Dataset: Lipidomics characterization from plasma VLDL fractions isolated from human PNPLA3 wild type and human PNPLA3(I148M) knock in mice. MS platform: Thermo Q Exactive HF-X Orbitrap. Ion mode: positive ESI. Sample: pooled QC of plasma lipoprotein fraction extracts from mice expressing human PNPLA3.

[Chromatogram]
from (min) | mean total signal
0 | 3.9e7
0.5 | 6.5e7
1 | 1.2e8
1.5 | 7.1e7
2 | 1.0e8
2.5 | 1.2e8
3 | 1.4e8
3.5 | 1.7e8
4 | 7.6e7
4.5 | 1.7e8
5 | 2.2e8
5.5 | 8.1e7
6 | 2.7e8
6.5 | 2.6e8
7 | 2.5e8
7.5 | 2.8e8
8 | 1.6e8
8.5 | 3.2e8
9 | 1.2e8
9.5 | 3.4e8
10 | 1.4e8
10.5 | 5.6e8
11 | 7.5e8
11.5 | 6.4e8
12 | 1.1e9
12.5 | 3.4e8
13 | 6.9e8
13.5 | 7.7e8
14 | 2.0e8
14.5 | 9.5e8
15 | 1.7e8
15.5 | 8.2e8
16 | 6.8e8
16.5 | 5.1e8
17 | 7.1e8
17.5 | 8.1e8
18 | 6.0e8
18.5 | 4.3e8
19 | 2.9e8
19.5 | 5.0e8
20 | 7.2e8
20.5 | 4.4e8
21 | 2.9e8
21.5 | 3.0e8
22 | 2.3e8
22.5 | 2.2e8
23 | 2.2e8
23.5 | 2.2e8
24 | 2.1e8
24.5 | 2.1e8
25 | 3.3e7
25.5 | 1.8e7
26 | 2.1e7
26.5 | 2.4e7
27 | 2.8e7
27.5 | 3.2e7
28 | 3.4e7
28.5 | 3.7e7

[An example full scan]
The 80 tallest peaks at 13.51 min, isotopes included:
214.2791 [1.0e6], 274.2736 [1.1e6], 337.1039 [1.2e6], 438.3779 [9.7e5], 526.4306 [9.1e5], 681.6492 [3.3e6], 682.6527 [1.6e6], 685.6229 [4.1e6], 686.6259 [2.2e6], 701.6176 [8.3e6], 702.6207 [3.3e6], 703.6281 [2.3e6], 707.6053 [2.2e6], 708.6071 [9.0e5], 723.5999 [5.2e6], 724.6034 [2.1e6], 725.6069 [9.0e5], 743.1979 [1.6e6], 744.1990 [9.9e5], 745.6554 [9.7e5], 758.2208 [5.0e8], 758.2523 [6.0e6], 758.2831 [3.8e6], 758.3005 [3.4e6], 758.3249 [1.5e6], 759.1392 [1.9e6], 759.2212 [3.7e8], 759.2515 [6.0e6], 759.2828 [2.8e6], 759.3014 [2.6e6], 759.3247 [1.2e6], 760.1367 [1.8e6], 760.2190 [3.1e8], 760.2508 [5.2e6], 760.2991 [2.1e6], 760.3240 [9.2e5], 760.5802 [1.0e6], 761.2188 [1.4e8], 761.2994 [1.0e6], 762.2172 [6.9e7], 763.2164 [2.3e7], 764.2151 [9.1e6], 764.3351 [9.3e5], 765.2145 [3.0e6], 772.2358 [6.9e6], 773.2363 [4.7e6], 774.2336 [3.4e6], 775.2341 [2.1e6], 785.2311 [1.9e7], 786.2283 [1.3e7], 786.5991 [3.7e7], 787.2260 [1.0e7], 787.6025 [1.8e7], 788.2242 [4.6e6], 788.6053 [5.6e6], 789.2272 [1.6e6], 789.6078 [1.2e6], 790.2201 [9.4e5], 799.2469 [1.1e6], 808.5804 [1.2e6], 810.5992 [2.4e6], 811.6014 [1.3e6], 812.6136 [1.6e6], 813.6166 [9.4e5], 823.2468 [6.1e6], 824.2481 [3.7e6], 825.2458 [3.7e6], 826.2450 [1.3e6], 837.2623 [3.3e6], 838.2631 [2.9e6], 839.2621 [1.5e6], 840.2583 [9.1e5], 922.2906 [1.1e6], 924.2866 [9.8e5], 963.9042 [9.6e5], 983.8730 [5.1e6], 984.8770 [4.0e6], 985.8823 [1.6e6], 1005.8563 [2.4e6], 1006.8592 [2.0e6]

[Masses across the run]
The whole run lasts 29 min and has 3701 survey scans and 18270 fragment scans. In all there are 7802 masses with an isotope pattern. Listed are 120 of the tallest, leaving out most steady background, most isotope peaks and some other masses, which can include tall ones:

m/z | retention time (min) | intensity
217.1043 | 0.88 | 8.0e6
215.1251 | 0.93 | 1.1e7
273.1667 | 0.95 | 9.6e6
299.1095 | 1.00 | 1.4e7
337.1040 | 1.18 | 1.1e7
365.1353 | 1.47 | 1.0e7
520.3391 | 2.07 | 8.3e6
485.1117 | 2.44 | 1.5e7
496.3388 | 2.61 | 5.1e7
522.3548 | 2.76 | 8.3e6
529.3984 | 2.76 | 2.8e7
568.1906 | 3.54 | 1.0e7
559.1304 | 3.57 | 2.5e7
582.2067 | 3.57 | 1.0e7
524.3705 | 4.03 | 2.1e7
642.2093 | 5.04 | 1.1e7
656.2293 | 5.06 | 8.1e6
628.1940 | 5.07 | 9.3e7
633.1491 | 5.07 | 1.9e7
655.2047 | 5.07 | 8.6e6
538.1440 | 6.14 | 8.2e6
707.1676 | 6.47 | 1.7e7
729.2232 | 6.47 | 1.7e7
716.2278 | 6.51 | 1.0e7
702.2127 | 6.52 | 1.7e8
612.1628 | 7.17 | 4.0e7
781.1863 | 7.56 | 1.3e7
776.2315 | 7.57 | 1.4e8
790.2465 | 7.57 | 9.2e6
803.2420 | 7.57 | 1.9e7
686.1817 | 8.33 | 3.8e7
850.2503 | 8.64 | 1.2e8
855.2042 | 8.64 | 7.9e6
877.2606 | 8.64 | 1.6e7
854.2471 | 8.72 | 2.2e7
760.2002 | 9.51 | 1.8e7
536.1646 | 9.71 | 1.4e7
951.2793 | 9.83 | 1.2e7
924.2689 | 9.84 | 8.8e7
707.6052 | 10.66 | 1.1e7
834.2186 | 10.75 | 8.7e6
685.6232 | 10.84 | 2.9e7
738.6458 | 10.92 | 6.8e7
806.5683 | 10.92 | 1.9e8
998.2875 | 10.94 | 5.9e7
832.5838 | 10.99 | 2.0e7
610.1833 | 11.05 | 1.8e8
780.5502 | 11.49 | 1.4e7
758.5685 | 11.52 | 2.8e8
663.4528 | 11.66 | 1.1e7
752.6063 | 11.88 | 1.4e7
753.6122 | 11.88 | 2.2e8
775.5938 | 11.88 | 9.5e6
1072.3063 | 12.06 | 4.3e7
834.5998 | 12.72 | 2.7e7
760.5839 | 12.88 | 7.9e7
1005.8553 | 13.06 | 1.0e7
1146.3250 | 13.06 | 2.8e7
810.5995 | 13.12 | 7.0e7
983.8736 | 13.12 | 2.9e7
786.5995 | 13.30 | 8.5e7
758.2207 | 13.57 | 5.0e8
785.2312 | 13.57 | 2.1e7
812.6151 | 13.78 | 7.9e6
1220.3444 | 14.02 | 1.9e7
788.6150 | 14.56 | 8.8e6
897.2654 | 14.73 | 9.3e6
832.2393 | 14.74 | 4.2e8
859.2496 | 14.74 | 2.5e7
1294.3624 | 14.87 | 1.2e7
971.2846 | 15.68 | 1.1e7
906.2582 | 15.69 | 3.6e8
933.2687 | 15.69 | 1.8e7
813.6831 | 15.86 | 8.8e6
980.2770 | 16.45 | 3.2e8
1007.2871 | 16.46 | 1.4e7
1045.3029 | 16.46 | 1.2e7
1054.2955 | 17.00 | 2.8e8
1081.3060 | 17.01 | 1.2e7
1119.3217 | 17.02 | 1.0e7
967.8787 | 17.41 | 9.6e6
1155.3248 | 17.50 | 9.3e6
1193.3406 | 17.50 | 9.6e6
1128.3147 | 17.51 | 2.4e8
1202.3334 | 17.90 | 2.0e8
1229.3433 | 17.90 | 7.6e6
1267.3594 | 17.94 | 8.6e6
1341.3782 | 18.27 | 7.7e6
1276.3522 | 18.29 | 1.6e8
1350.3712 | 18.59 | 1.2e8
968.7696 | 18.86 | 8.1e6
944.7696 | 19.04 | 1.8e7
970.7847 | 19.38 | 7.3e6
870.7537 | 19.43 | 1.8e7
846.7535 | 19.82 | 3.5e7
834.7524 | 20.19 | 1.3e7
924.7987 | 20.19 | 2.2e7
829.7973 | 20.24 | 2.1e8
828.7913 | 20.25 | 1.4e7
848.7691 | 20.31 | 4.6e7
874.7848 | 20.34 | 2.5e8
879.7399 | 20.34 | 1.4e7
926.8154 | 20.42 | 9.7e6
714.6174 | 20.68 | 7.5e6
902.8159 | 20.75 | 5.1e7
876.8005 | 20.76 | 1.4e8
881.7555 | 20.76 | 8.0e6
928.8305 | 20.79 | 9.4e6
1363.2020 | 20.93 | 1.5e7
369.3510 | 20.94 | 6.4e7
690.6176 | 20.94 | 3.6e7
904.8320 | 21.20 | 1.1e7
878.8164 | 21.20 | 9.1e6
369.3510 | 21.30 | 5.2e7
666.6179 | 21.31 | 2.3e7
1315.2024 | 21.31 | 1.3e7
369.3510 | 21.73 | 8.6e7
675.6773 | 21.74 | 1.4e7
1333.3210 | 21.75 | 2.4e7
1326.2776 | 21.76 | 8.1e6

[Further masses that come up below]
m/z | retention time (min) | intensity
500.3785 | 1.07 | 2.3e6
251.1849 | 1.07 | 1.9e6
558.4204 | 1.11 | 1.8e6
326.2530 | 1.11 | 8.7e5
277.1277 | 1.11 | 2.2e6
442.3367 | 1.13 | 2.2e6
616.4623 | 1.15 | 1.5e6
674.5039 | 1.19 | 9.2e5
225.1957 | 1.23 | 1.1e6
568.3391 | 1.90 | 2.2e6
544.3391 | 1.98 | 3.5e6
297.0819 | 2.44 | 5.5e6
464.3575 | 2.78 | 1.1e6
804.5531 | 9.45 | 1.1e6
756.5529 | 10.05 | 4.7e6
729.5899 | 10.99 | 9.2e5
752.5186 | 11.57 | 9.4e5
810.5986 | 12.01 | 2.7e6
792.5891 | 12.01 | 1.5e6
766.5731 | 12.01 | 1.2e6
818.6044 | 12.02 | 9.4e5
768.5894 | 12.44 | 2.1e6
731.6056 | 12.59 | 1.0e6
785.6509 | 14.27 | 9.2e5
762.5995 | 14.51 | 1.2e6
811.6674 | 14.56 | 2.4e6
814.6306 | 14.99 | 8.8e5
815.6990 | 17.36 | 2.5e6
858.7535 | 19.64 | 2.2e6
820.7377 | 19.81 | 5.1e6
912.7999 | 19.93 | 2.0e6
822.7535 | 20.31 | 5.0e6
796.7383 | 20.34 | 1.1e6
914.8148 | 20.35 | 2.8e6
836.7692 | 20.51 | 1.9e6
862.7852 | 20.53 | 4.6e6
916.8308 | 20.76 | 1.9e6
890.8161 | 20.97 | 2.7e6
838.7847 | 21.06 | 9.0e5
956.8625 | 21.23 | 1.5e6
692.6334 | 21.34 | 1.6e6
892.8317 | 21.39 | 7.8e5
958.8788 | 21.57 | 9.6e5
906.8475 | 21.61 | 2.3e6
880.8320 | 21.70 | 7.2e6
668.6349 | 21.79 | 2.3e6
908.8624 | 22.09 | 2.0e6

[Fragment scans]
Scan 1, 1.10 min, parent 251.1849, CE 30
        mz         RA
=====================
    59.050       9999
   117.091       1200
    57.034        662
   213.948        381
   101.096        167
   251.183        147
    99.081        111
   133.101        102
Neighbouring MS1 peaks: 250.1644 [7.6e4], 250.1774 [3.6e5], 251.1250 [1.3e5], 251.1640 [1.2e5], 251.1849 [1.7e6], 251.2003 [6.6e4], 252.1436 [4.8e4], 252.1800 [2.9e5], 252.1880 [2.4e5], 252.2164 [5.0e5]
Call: [M+H]+ of C12H26O5; best candidate, uncertain: Tetrapropylene glycol, CC(O)COC(C)COC(C)COC(C)CO. Class: Organooxygen compounds.
Fragment ions:
57.034 C3H5O+
59.050 C3H7O+
117.091 C6H13O2+
251.183 precursor
Ranked candidates for C12H26O5 [M+H]+:
Tetrapropylene glycol, CC(O)COC(C)COC(C)COC(C)CO 0.53
CC(O)COCC(C)OC(C)COCC(C)O 0.07
1-[2-[2-(2-hydroxypropoxy)propoxy]propoxy]propan-2-ol, CC(O)COCC(C)OCC(C)OCC(C)O 0.06
3-[3-[3-(3-hydroxypropoxy)propoxy]propoxy]propan-1-ol, OCCCOCCCOCCCOCCCO 0.04
something else 0.30

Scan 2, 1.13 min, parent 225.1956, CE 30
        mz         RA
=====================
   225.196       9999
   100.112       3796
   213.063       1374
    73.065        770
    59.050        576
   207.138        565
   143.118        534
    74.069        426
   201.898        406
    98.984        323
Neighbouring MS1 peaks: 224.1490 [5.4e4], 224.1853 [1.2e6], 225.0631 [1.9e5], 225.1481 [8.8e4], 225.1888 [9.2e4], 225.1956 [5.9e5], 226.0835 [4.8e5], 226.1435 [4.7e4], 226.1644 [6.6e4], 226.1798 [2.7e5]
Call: [M+H]+ of C13H24N2O, probably Dicyclohexylurea, O=C(NC1CCCCC1)NC1CCCCC1.
Fragment ions:
59.050 C3H7O+
73.065 C4H9O+
100.112 C6H14N+ (*NC1CCCCC1)
143.118 C7H15N2O+ (*NC(=O)NC1CCCCC1)
225.196 precursor
Ranked candidates for C13H24N2O [M+H]+:
Dicyclohexylurea, O=C(NC1CCCCC1)NC1CCCCC1 0.90
something else 0.10

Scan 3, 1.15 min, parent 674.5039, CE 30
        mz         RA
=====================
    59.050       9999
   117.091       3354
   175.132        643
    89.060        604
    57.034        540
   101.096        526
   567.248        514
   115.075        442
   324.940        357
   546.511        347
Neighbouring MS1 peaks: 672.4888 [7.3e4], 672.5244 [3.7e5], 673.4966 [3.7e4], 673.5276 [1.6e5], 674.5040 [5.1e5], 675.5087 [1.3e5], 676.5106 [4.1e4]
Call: C33H68O12, seen as [M+NH4]+; assigned to PPG (11), CC(O)COC(C)COC(C)COC(C)COC(C)COC(C)COC(C)COC(C)COC(C)COC(C)COC(C)CO.
Fragment ions:
57.034 C3H5O+
59.050 C3H7O+
89.060 C4H9O2+ (*COC(C)CO)
101.096 C6H13O+
115.075 C6H11O2+
117.091 C6H13O2+
175.132 C9H19O3+
Ranked candidates for C33H68O12 [M+NH4]+:
PPG (11), CC(O)COC(C)COC(C)COC(C)COC(C)COC(C)COC(C)COC(C)COC(C)COC(C)COC(C)CO 0.92
something else 0.08

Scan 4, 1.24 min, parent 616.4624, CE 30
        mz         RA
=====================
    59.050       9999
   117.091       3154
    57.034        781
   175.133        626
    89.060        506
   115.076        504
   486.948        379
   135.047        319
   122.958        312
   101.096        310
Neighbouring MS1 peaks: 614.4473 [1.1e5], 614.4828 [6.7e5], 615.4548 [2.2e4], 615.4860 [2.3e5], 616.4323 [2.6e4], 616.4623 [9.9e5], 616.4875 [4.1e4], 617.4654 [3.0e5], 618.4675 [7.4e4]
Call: [M+NH4]+ of C30H62O11, probably PPG (10), CC(O)COC(C)COC(C)COC(C)COC(C)COC(C)COC(C)COC(C)COC(C)COC(C)CO.
Fragment ions:
57.034 C3H5O+
59.050 C3H7O+
89.060 C4H9O2+ (*COC(C)CO)
115.076 C6H11O2+
117.091 C6H13O2+
175.133 C9H19O3+
Ranked candidates for C30H62O11 [M+NH4]+:
PPG (10), CC(O)COC(C)COC(C)COC(C)COC(C)COC(C)COC(C)COC(C)COC(C)COC(C)CO 0.80
CC(O)COC(C)COC(C)COC(C)COC(C)COCC(C)OCC(C)OCC(C)OCC(C)OCC(C)O 0.06
something else 0.14

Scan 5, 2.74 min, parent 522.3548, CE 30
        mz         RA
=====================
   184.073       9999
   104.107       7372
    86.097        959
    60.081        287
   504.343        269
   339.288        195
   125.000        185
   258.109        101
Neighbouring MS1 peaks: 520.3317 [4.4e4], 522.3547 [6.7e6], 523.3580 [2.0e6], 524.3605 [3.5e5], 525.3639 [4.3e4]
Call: Fragments are those of a lysophosphatidylcholine. Mass fits LPC 18:1, C26H52NO7P, as [M+H]+.
Fragment ions:
86.097 C5H12N+
104.107 C5H14NO+
184.073 C5H15NO4P+

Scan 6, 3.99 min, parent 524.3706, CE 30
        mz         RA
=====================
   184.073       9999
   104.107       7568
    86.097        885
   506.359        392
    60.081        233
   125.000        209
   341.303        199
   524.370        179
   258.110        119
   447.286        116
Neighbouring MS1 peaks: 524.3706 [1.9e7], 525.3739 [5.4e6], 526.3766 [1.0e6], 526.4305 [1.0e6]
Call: Lipid: LPC 18:0 (C26H54NO7P, [M+H]+). The spectrum gives chain length, not branching or attachment site.
Fragment ions:
86.097 C5H12N+
104.107 C5H14NO+
184.073 C5H15NO4P+
524.370 precursor

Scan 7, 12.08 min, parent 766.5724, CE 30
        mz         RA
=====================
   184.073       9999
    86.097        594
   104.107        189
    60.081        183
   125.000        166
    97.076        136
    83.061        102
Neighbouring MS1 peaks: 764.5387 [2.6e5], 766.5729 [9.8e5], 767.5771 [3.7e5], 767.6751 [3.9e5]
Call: Lipid: PC O-36:5 (C44H80NO7P, [M+H]+).
Fragment ions:
86.097 C5H12N+
184.073 C5H15NO4P+

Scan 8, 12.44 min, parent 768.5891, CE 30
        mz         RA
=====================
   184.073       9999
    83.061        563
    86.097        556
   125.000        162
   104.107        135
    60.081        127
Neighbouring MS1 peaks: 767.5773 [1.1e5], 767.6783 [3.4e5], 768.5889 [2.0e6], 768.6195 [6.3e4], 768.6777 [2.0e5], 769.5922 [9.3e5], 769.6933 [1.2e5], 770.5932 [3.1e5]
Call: [M+H]+ of PC O-36:4, C44H82NO7P (rule-based lipid annotation).
Fragment ions:
86.097 C5H12N+
184.073 C5H15NO4P+

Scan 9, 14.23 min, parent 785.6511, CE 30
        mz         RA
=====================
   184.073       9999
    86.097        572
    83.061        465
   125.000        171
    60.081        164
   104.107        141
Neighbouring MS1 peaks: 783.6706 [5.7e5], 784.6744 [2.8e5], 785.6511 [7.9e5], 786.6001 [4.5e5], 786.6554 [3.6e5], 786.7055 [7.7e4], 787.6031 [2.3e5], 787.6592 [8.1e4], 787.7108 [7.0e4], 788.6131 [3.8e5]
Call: Fragments are those of a sphingomyelin. Mass fits SM 40:2;O2, C45H89N2O6P, as [M+H]+. Sum composition; the individual chains are not resolved.
Fragment ions:
83.061 C4H7N2+
86.097 C5H12N+
184.073 C5H15NO4P+

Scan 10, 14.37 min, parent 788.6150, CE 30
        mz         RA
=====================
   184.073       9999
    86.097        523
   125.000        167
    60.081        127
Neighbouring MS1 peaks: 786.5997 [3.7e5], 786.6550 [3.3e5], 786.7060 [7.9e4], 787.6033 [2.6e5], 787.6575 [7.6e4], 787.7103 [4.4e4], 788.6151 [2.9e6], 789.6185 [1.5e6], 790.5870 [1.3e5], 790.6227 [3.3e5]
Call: [M+H]+ of PC 36:1, C44H86NO8P.
Fragment ions:
86.097 C5H12N+
184.073 C5H15NO4P+

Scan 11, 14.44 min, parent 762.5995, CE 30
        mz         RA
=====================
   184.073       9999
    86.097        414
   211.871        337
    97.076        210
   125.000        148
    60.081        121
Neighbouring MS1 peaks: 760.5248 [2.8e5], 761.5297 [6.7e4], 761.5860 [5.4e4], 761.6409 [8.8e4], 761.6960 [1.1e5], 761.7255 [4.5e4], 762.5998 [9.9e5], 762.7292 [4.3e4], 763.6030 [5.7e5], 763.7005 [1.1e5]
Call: phosphatidylcholine; PC 34:0; C42H84NO8P; [M+H]+. Sum composition; the individual chains are not resolved.
Fragment ions:
86.097 C5H12N+
184.073 C5H15NO4P+

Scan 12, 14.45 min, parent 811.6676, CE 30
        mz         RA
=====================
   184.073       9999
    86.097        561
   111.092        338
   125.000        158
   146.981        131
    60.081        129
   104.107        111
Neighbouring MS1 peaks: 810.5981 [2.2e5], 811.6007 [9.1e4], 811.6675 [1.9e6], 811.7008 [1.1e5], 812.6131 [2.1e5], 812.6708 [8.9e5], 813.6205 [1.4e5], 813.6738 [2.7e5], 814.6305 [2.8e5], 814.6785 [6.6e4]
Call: sphingomyelin; SM 42:3;O2; C47H91N2O6P; [M+H]+.
Fragment ions:
86.097 C5H12N+
184.073 C5H15NO4P+

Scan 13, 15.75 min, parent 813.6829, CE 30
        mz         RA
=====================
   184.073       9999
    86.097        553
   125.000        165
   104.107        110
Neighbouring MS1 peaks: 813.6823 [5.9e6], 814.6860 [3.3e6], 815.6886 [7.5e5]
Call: [M+H]+ of SM 42:2;O2, C47H93N2O6P.
Fragment ions:
86.097 C5H12N+
184.073 C5H15NO4P+

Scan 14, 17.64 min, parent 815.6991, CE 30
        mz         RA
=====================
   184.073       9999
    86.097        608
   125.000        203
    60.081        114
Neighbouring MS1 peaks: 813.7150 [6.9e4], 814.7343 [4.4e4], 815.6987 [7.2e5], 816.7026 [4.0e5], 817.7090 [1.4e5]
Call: [M+H]+ of SM 42:1;O2, C47H95N2O6P.
Fragment ions:
86.097 C5H12N+
184.073 C5H15NO4P+

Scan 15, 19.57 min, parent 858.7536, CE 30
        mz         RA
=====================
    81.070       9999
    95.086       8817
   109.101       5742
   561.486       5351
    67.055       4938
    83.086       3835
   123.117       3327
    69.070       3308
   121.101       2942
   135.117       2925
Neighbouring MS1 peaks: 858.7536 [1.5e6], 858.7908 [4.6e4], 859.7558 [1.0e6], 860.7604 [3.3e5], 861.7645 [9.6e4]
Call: [M+NH4]+ of TG 51:4, C54H96O6 (rule-based lipid annotation). Only the total of carbons and double bonds is known.
Fragment ions:
67.055 C5H7+
69.070 C5H9+
81.070 C6H9+
83.086 C6H11+
95.086 C7H11+
109.101 C8H13+
121.101 C9H13+
123.117 C9H15+
135.117 C10H15+

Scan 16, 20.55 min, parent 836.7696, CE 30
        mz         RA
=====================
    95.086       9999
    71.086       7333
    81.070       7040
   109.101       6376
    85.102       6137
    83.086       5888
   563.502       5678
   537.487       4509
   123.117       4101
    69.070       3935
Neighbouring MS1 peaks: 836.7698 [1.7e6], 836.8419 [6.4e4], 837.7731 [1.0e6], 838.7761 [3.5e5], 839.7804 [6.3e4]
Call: Lipid: TG 49:1 (C52H98O6, [M+NH4]+).
Fragment ions:
69.070 C5H9+
71.086 C5H11+
81.070 C6H9+
83.086 C6H11+
85.102 C6H13+
95.086 C7H11+
109.101 C8H13+
123.117 C9H15+
537.487 C34H65O4+
563.502 C36H67O4+

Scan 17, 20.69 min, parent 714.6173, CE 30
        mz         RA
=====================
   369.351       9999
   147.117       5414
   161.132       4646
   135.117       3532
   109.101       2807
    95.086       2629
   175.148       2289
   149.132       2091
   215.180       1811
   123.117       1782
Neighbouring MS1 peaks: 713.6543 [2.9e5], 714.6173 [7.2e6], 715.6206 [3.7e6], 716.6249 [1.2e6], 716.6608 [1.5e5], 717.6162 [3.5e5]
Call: [M+NH4]+ of CE 22:6, C49H76O2 (rule-based lipid annotation). Double-bond position and branching are not determined.
Fragment ions:
95.086 C7H11+
109.101 C8H13+
123.117 C9H15+
135.117 C10H15+
147.117 C11H15+
149.132 C11H17+
161.132 C12H17+
175.148 C13H19+
215.180 C16H23+

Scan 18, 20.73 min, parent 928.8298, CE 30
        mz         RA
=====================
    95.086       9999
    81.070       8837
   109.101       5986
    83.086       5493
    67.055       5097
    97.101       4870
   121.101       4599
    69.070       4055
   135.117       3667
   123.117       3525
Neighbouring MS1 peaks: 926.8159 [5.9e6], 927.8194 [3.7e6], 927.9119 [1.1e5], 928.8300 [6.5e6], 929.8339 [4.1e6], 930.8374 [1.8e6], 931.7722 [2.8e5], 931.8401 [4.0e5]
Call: triacylglycerol; TG 56:4; C59H106O6; [M+NH4]+. Only the total of carbons and double bonds is known.
Fragment ions:
67.055 C5H7+
69.070 C5H9+
81.070 C6H9+
83.086 C6H11+
95.086 C7H11+
97.101 C7H13+
109.101 C8H13+
121.101 C9H13+
123.117 C9H15+
135.117 C10H15+

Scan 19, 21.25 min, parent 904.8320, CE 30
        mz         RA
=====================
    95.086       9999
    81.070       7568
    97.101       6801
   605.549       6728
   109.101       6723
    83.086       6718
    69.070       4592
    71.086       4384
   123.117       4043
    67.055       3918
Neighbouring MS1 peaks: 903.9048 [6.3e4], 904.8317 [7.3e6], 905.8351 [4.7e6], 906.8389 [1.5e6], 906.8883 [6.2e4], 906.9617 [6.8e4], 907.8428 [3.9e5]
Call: Level 3: TG 54:2 | C57H106O6 | [M+NH4]+.
Fragment ions:
67.055 C5H7+
69.070 C5H9+
71.086 C5H11+
81.070 C6H9+
83.086 C6H11+
95.086 C7H11+
97.101 C7H13+
109.101 C8H13+
123.117 C9H15+

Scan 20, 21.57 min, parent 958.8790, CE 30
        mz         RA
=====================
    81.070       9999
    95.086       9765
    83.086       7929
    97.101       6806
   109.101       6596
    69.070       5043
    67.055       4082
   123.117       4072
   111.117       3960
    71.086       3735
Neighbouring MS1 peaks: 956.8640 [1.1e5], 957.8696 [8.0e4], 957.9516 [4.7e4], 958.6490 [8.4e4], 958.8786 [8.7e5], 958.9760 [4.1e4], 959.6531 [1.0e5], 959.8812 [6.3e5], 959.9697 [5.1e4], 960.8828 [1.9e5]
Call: triacylglycerol; TG 58:3; C61H112O6; [M+NH4]+. Sum composition; the individual chains are not resolved.
Fragment ions:
67.055 C5H7+
69.070 C5H9+
71.086 C5H11+
81.070 C6H9+
83.086 C6H11+
95.086 C7H11+
97.101 C7H13+
109.101 C8H13+
111.117 C8H15+
123.117 C9H15+

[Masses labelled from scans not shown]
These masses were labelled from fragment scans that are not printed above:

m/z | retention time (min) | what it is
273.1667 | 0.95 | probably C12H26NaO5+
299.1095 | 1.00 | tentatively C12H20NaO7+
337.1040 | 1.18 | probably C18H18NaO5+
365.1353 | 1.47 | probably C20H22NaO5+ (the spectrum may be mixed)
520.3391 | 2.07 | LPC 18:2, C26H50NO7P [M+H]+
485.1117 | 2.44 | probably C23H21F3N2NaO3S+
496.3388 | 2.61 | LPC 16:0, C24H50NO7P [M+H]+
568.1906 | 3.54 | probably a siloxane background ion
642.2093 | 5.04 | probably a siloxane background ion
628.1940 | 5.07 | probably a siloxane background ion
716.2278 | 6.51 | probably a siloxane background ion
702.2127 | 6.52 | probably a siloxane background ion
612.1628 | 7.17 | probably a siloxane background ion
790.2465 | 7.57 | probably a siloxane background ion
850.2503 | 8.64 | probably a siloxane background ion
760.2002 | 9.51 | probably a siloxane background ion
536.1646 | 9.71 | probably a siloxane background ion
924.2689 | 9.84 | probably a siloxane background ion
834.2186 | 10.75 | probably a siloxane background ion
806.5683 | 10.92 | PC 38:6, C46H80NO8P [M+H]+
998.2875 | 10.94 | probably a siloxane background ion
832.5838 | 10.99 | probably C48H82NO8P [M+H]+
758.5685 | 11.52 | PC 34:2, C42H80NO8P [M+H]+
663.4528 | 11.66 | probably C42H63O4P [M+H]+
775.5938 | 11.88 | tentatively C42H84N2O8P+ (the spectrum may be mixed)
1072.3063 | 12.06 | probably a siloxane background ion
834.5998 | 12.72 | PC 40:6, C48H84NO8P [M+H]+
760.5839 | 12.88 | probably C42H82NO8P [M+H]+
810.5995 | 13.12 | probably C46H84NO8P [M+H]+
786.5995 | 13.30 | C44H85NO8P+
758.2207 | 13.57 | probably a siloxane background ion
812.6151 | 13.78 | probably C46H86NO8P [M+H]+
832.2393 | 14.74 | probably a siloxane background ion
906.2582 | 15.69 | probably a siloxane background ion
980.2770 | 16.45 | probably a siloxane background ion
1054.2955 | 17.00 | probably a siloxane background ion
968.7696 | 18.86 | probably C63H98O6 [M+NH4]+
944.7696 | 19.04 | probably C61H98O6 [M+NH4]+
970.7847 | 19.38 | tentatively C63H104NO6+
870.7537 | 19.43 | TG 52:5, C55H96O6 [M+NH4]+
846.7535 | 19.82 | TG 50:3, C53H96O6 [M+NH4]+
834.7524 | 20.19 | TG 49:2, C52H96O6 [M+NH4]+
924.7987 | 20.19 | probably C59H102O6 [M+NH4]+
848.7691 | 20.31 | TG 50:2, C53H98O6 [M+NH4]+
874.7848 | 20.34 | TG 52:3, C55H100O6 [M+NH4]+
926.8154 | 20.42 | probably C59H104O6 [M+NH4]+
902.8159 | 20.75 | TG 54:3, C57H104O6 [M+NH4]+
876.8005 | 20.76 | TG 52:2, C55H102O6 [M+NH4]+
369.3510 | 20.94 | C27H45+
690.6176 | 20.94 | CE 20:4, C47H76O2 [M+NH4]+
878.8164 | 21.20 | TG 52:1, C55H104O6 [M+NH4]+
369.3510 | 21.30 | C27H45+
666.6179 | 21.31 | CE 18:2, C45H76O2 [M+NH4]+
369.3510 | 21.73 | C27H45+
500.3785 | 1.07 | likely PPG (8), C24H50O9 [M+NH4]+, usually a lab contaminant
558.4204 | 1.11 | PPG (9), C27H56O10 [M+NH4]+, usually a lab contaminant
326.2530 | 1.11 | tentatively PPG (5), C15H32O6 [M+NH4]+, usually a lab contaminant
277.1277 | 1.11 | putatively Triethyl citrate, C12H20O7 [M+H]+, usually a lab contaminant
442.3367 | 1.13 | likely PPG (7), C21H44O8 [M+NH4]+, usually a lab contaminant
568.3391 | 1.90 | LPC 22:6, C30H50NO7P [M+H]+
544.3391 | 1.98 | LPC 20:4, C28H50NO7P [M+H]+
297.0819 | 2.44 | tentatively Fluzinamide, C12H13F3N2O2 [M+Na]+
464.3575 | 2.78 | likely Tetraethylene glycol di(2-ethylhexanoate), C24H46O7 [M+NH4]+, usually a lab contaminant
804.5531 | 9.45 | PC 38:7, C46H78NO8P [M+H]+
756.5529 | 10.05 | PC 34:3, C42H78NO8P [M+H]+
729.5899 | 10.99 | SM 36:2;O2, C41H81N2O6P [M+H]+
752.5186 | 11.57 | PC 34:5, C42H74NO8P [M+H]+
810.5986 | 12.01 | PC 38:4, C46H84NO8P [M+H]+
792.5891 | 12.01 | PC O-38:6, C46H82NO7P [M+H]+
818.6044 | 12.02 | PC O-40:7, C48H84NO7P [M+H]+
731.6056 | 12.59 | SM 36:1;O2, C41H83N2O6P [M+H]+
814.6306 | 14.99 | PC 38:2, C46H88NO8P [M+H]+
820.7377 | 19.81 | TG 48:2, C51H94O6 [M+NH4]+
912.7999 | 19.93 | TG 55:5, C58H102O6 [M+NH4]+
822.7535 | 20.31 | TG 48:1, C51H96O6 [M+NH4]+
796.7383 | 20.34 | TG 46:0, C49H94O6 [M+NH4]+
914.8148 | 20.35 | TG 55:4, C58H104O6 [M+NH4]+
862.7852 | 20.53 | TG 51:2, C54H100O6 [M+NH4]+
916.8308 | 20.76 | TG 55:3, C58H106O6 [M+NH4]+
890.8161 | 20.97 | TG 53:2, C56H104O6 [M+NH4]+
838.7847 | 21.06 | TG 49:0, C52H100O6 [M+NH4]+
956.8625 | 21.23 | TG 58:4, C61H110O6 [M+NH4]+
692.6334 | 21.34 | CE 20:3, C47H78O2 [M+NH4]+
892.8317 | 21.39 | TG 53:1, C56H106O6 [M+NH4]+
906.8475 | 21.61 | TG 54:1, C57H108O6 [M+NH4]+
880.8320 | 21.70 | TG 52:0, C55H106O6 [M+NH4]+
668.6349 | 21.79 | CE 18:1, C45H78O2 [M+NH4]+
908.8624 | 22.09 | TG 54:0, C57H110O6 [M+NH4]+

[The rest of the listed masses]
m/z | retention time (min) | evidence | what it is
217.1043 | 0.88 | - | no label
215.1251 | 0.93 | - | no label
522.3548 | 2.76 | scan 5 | LPC 18:1, C26H52NO7P [M+H]+
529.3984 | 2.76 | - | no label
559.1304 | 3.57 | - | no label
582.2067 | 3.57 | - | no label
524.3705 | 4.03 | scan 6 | LPC 18:0, C26H54NO7P [M+H]+
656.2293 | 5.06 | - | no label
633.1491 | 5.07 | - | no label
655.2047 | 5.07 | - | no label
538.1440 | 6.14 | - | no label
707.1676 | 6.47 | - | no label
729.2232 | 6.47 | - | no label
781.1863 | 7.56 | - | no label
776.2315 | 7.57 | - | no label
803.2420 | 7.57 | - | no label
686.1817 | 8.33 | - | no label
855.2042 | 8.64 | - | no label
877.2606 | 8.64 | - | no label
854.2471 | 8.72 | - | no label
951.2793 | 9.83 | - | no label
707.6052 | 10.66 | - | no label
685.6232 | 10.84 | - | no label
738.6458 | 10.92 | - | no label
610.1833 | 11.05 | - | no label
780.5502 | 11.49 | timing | probably [M+Na]+ of the molecule that gives 758.5685 (PC 34:2)
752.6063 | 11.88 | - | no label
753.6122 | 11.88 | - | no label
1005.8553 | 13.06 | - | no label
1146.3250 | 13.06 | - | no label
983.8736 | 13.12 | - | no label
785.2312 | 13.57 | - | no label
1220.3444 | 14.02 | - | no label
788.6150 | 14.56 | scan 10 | PC 36:1, C44H86NO8P [M+H]+
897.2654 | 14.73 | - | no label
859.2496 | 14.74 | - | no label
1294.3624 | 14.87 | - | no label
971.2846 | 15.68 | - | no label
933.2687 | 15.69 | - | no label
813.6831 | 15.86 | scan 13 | SM 42:2;O2, C47H93N2O6P [M+H]+
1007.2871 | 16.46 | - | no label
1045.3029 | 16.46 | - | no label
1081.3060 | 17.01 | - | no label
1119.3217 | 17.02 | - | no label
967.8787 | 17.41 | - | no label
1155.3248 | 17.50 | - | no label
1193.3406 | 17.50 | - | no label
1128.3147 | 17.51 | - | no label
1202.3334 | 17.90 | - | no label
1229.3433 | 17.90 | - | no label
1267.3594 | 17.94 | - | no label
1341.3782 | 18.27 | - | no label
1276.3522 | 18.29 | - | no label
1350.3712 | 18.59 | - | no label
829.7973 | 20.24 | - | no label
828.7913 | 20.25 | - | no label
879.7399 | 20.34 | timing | probably [M+Na]+ of the molecule that gives 874.7848 (TG 52:3)
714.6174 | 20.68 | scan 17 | CE 22:6, C49H76O2 [M+NH4]+
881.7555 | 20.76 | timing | probably [M+Na]+ of the molecule that gives 876.8005 (TG 52:2)
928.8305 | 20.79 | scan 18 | TG 56:4, C59H106O6 [M+NH4]+
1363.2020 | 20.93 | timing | probably [2M+NH4]+ of the molecule that gives 690.6176 (CE 20:4)
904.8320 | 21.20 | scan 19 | TG 54:2, C57H106O6 [M+NH4]+
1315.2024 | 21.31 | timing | probably [2M+NH4]+ of the molecule that gives 666.6179 (CE 18:2)
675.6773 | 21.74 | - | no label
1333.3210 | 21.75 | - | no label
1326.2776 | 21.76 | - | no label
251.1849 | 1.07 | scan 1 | tentatively Tetrapropylene glycol, C12H26O5 [M+H]+, usually a lab contaminant
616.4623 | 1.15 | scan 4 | likely PPG (10), C30H62O11 [M+NH4]+, usually a lab contaminant
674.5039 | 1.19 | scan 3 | PPG (11), C33H68O12 [M+NH4]+, usually a lab contaminant
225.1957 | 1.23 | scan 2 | likely Dicyclohexylurea, C13H24N2O [M+H]+, usually a lab contaminant
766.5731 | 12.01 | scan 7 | PC O-36:5, C44H80NO7P [M+H]+
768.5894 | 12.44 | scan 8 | PC O-36:4, C44H82NO7P [M+H]+
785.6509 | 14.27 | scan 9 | SM 40:2;O2, C45H89N2O6P [M+H]+
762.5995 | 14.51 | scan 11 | PC 34:0, C42H84NO8P [M+H]+
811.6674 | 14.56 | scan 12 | SM 42:3;O2, C47H91N2O6P [M+H]+
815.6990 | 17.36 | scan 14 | SM 42:1;O2, C47H95N2O6P [M+H]+
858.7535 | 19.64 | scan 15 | TG 51:4, C54H96O6 [M+NH4]+
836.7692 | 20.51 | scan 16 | TG 49:1, C52H98O6 [M+NH4]+
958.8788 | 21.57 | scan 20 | TG 58:3, C61H112O6 [M+NH4]+

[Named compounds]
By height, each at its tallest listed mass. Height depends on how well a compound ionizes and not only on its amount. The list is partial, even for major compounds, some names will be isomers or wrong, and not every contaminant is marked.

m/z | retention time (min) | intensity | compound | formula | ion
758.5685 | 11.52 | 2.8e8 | PC 34:2 | C42H80NO8P | [M+H]+
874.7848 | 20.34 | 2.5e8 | TG 52:3 | C55H100O6 | [M+NH4]+
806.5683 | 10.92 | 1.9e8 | PC 38:6 | C46H80NO8P | [M+H]+
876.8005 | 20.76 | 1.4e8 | TG 52:2 | C55H102O6 | [M+NH4]+
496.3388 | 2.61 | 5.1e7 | LPC 16:0 | C24H50NO7P | [M+H]+
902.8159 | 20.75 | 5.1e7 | TG 54:3 | C57H104O6 | [M+NH4]+
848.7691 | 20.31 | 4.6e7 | TG 50:2 | C53H98O6 | [M+NH4]+
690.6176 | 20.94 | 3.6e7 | CE 20:4 | C47H76O2 | [M+NH4]+
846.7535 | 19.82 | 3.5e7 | TG 50:3 | C53H96O6 | [M+NH4]+
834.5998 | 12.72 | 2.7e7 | PC 40:6 | C48H84NO8P | [M+H]+
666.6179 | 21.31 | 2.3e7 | CE 18:2 | C45H76O2 | [M+NH4]+
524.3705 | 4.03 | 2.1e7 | LPC 18:0 | C26H54NO7P | [M+H]+
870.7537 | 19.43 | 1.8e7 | TG 52:5 | C55H96O6 | [M+NH4]+
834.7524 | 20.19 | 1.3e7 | TG 49:2 | C52H96O6 | [M+NH4]+
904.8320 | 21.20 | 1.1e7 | TG 54:2 | C57H106O6 | [M+NH4]+
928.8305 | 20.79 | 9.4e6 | TG 56:4 | C59H106O6 | [M+NH4]+
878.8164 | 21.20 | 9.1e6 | TG 52:1 | C55H104O6 | [M+NH4]+
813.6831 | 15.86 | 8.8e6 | SM 42:2;O2 | C47H93N2O6P | [M+H]+
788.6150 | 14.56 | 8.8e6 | PC 36:1 | C44H86NO8P | [M+H]+
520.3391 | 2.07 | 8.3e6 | LPC 18:2 | C26H50NO7P | [M+H]+
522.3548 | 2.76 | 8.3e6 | LPC 18:1 | C26H52NO7P | [M+H]+
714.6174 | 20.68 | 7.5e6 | CE 22:6 | C49H76O2 | [M+NH4]+
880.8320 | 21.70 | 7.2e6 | TG 52:0 | C55H106O6 | [M+NH4]+
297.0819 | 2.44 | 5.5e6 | tentatively Fluzinamide | C12H13F3N2O2 | [M+Na]+
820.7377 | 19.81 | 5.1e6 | TG 48:2 | C51H94O6 | [M+NH4]+
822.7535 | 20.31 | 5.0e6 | TG 48:1 | C51H96O6 | [M+NH4]+
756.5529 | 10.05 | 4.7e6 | PC 34:3 | C42H78NO8P | [M+H]+
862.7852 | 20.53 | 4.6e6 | TG 51:2 | C54H100O6 | [M+NH4]+
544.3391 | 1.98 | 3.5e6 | LPC 20:4 | C28H50NO7P | [M+H]+
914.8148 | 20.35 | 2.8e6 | TG 55:4 | C58H104O6 | [M+NH4]+
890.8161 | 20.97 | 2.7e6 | TG 53:2 | C56H104O6 | [M+NH4]+
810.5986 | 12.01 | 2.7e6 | PC 38:4 | C46H84NO8P | [M+H]+
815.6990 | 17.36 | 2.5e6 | SM 42:1;O2 | C47H95N2O6P | [M+H]+
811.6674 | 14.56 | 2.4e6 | SM 42:3;O2 | C47H91N2O6P | [M+H]+
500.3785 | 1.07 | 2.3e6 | likely PPG (8), usually a lab contaminant | C24H50O9 | [M+NH4]+
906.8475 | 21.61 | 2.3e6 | TG 54:1 | C57H108O6 | [M+NH4]+
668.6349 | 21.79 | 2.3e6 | CE 18:1 | C45H78O2 | [M+NH4]+
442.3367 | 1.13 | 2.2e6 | likely PPG (7), usually a lab contaminant | C21H44O8 | [M+NH4]+
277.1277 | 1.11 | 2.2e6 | putatively Triethyl citrate, usually a lab contaminant | C12H20O7 | [M+H]+
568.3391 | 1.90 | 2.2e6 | LPC 22:6 | C30H50NO7P | [M+H]+
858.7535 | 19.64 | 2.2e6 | TG 51:4 | C54H96O6 | [M+NH4]+
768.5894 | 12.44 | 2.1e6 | PC O-36:4 | C44H82NO7P | [M+H]+
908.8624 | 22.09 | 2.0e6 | TG 54:0 | C57H110O6 | [M+NH4]+
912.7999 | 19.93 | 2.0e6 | TG 55:5 | C58H102O6 | [M+NH4]+
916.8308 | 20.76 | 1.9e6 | TG 55:3 | C58H106O6 | [M+NH4]+
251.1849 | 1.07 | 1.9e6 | tentatively Tetrapropylene glycol, usually a lab contaminant | C12H26O5 | [M+H]+
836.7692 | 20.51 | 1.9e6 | TG 49:1 | C52H98O6 | [M+NH4]+
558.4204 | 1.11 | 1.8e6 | PPG (9), usually a lab contaminant | C27H56O10 | [M+NH4]+
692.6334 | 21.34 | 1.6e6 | CE 20:3 | C47H78O2 | [M+NH4]+
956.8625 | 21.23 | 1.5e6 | TG 58:4 | C61H110O6 | [M+NH4]+
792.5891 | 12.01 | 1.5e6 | PC O-38:6 | C46H82NO7P | [M+H]+
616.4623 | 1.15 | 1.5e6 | likely PPG (10), usually a lab contaminant | C30H62O11 | [M+NH4]+
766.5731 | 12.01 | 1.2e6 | PC O-36:5 | C44H80NO7P | [M+H]+
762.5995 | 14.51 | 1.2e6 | PC 34:0 | C42H84NO8P | [M+H]+
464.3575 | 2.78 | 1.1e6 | likely Tetraethylene glycol di(2-ethylhexanoate), usually a lab contaminant | C24H46O7 | [M+NH4]+
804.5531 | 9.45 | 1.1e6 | PC 38:7 | C46H78NO8P | [M+H]+
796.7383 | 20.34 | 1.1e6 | TG 46:0 | C49H94O6 | [M+NH4]+
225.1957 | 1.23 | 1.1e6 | likely Dicyclohexylurea, usually a lab contaminant | C13H24N2O | [M+H]+
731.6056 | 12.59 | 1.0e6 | SM 36:1;O2 | C41H83N2O6P | [M+H]+
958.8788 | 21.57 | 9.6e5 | TG 58:3 | C61H112O6 | [M+NH4]+
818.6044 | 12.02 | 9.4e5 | PC O-40:7 | C48H84NO7P | [M+H]+
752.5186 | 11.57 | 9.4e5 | PC 34:5 | C42H74NO8P | [M+H]+
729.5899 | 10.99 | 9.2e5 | SM 36:2;O2 | C41H81N2O6P | [M+H]+
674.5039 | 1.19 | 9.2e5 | PPG (11), usually a lab contaminant | C33H68O12 | [M+NH4]+
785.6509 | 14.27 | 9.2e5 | SM 40:2;O2 | C45H89N2O6P | [M+H]+
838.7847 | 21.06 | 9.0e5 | TG 49:0 | C52H100O6 | [M+NH4]+
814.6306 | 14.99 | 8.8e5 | PC 38:2 | C46H88NO8P | [M+H]+
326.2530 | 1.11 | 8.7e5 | tentatively PPG (5), usually a lab contaminant | C15H32O6 | [M+NH4]+
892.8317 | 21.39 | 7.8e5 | TG 53:1 | C56H106O6 | [M+NH4]+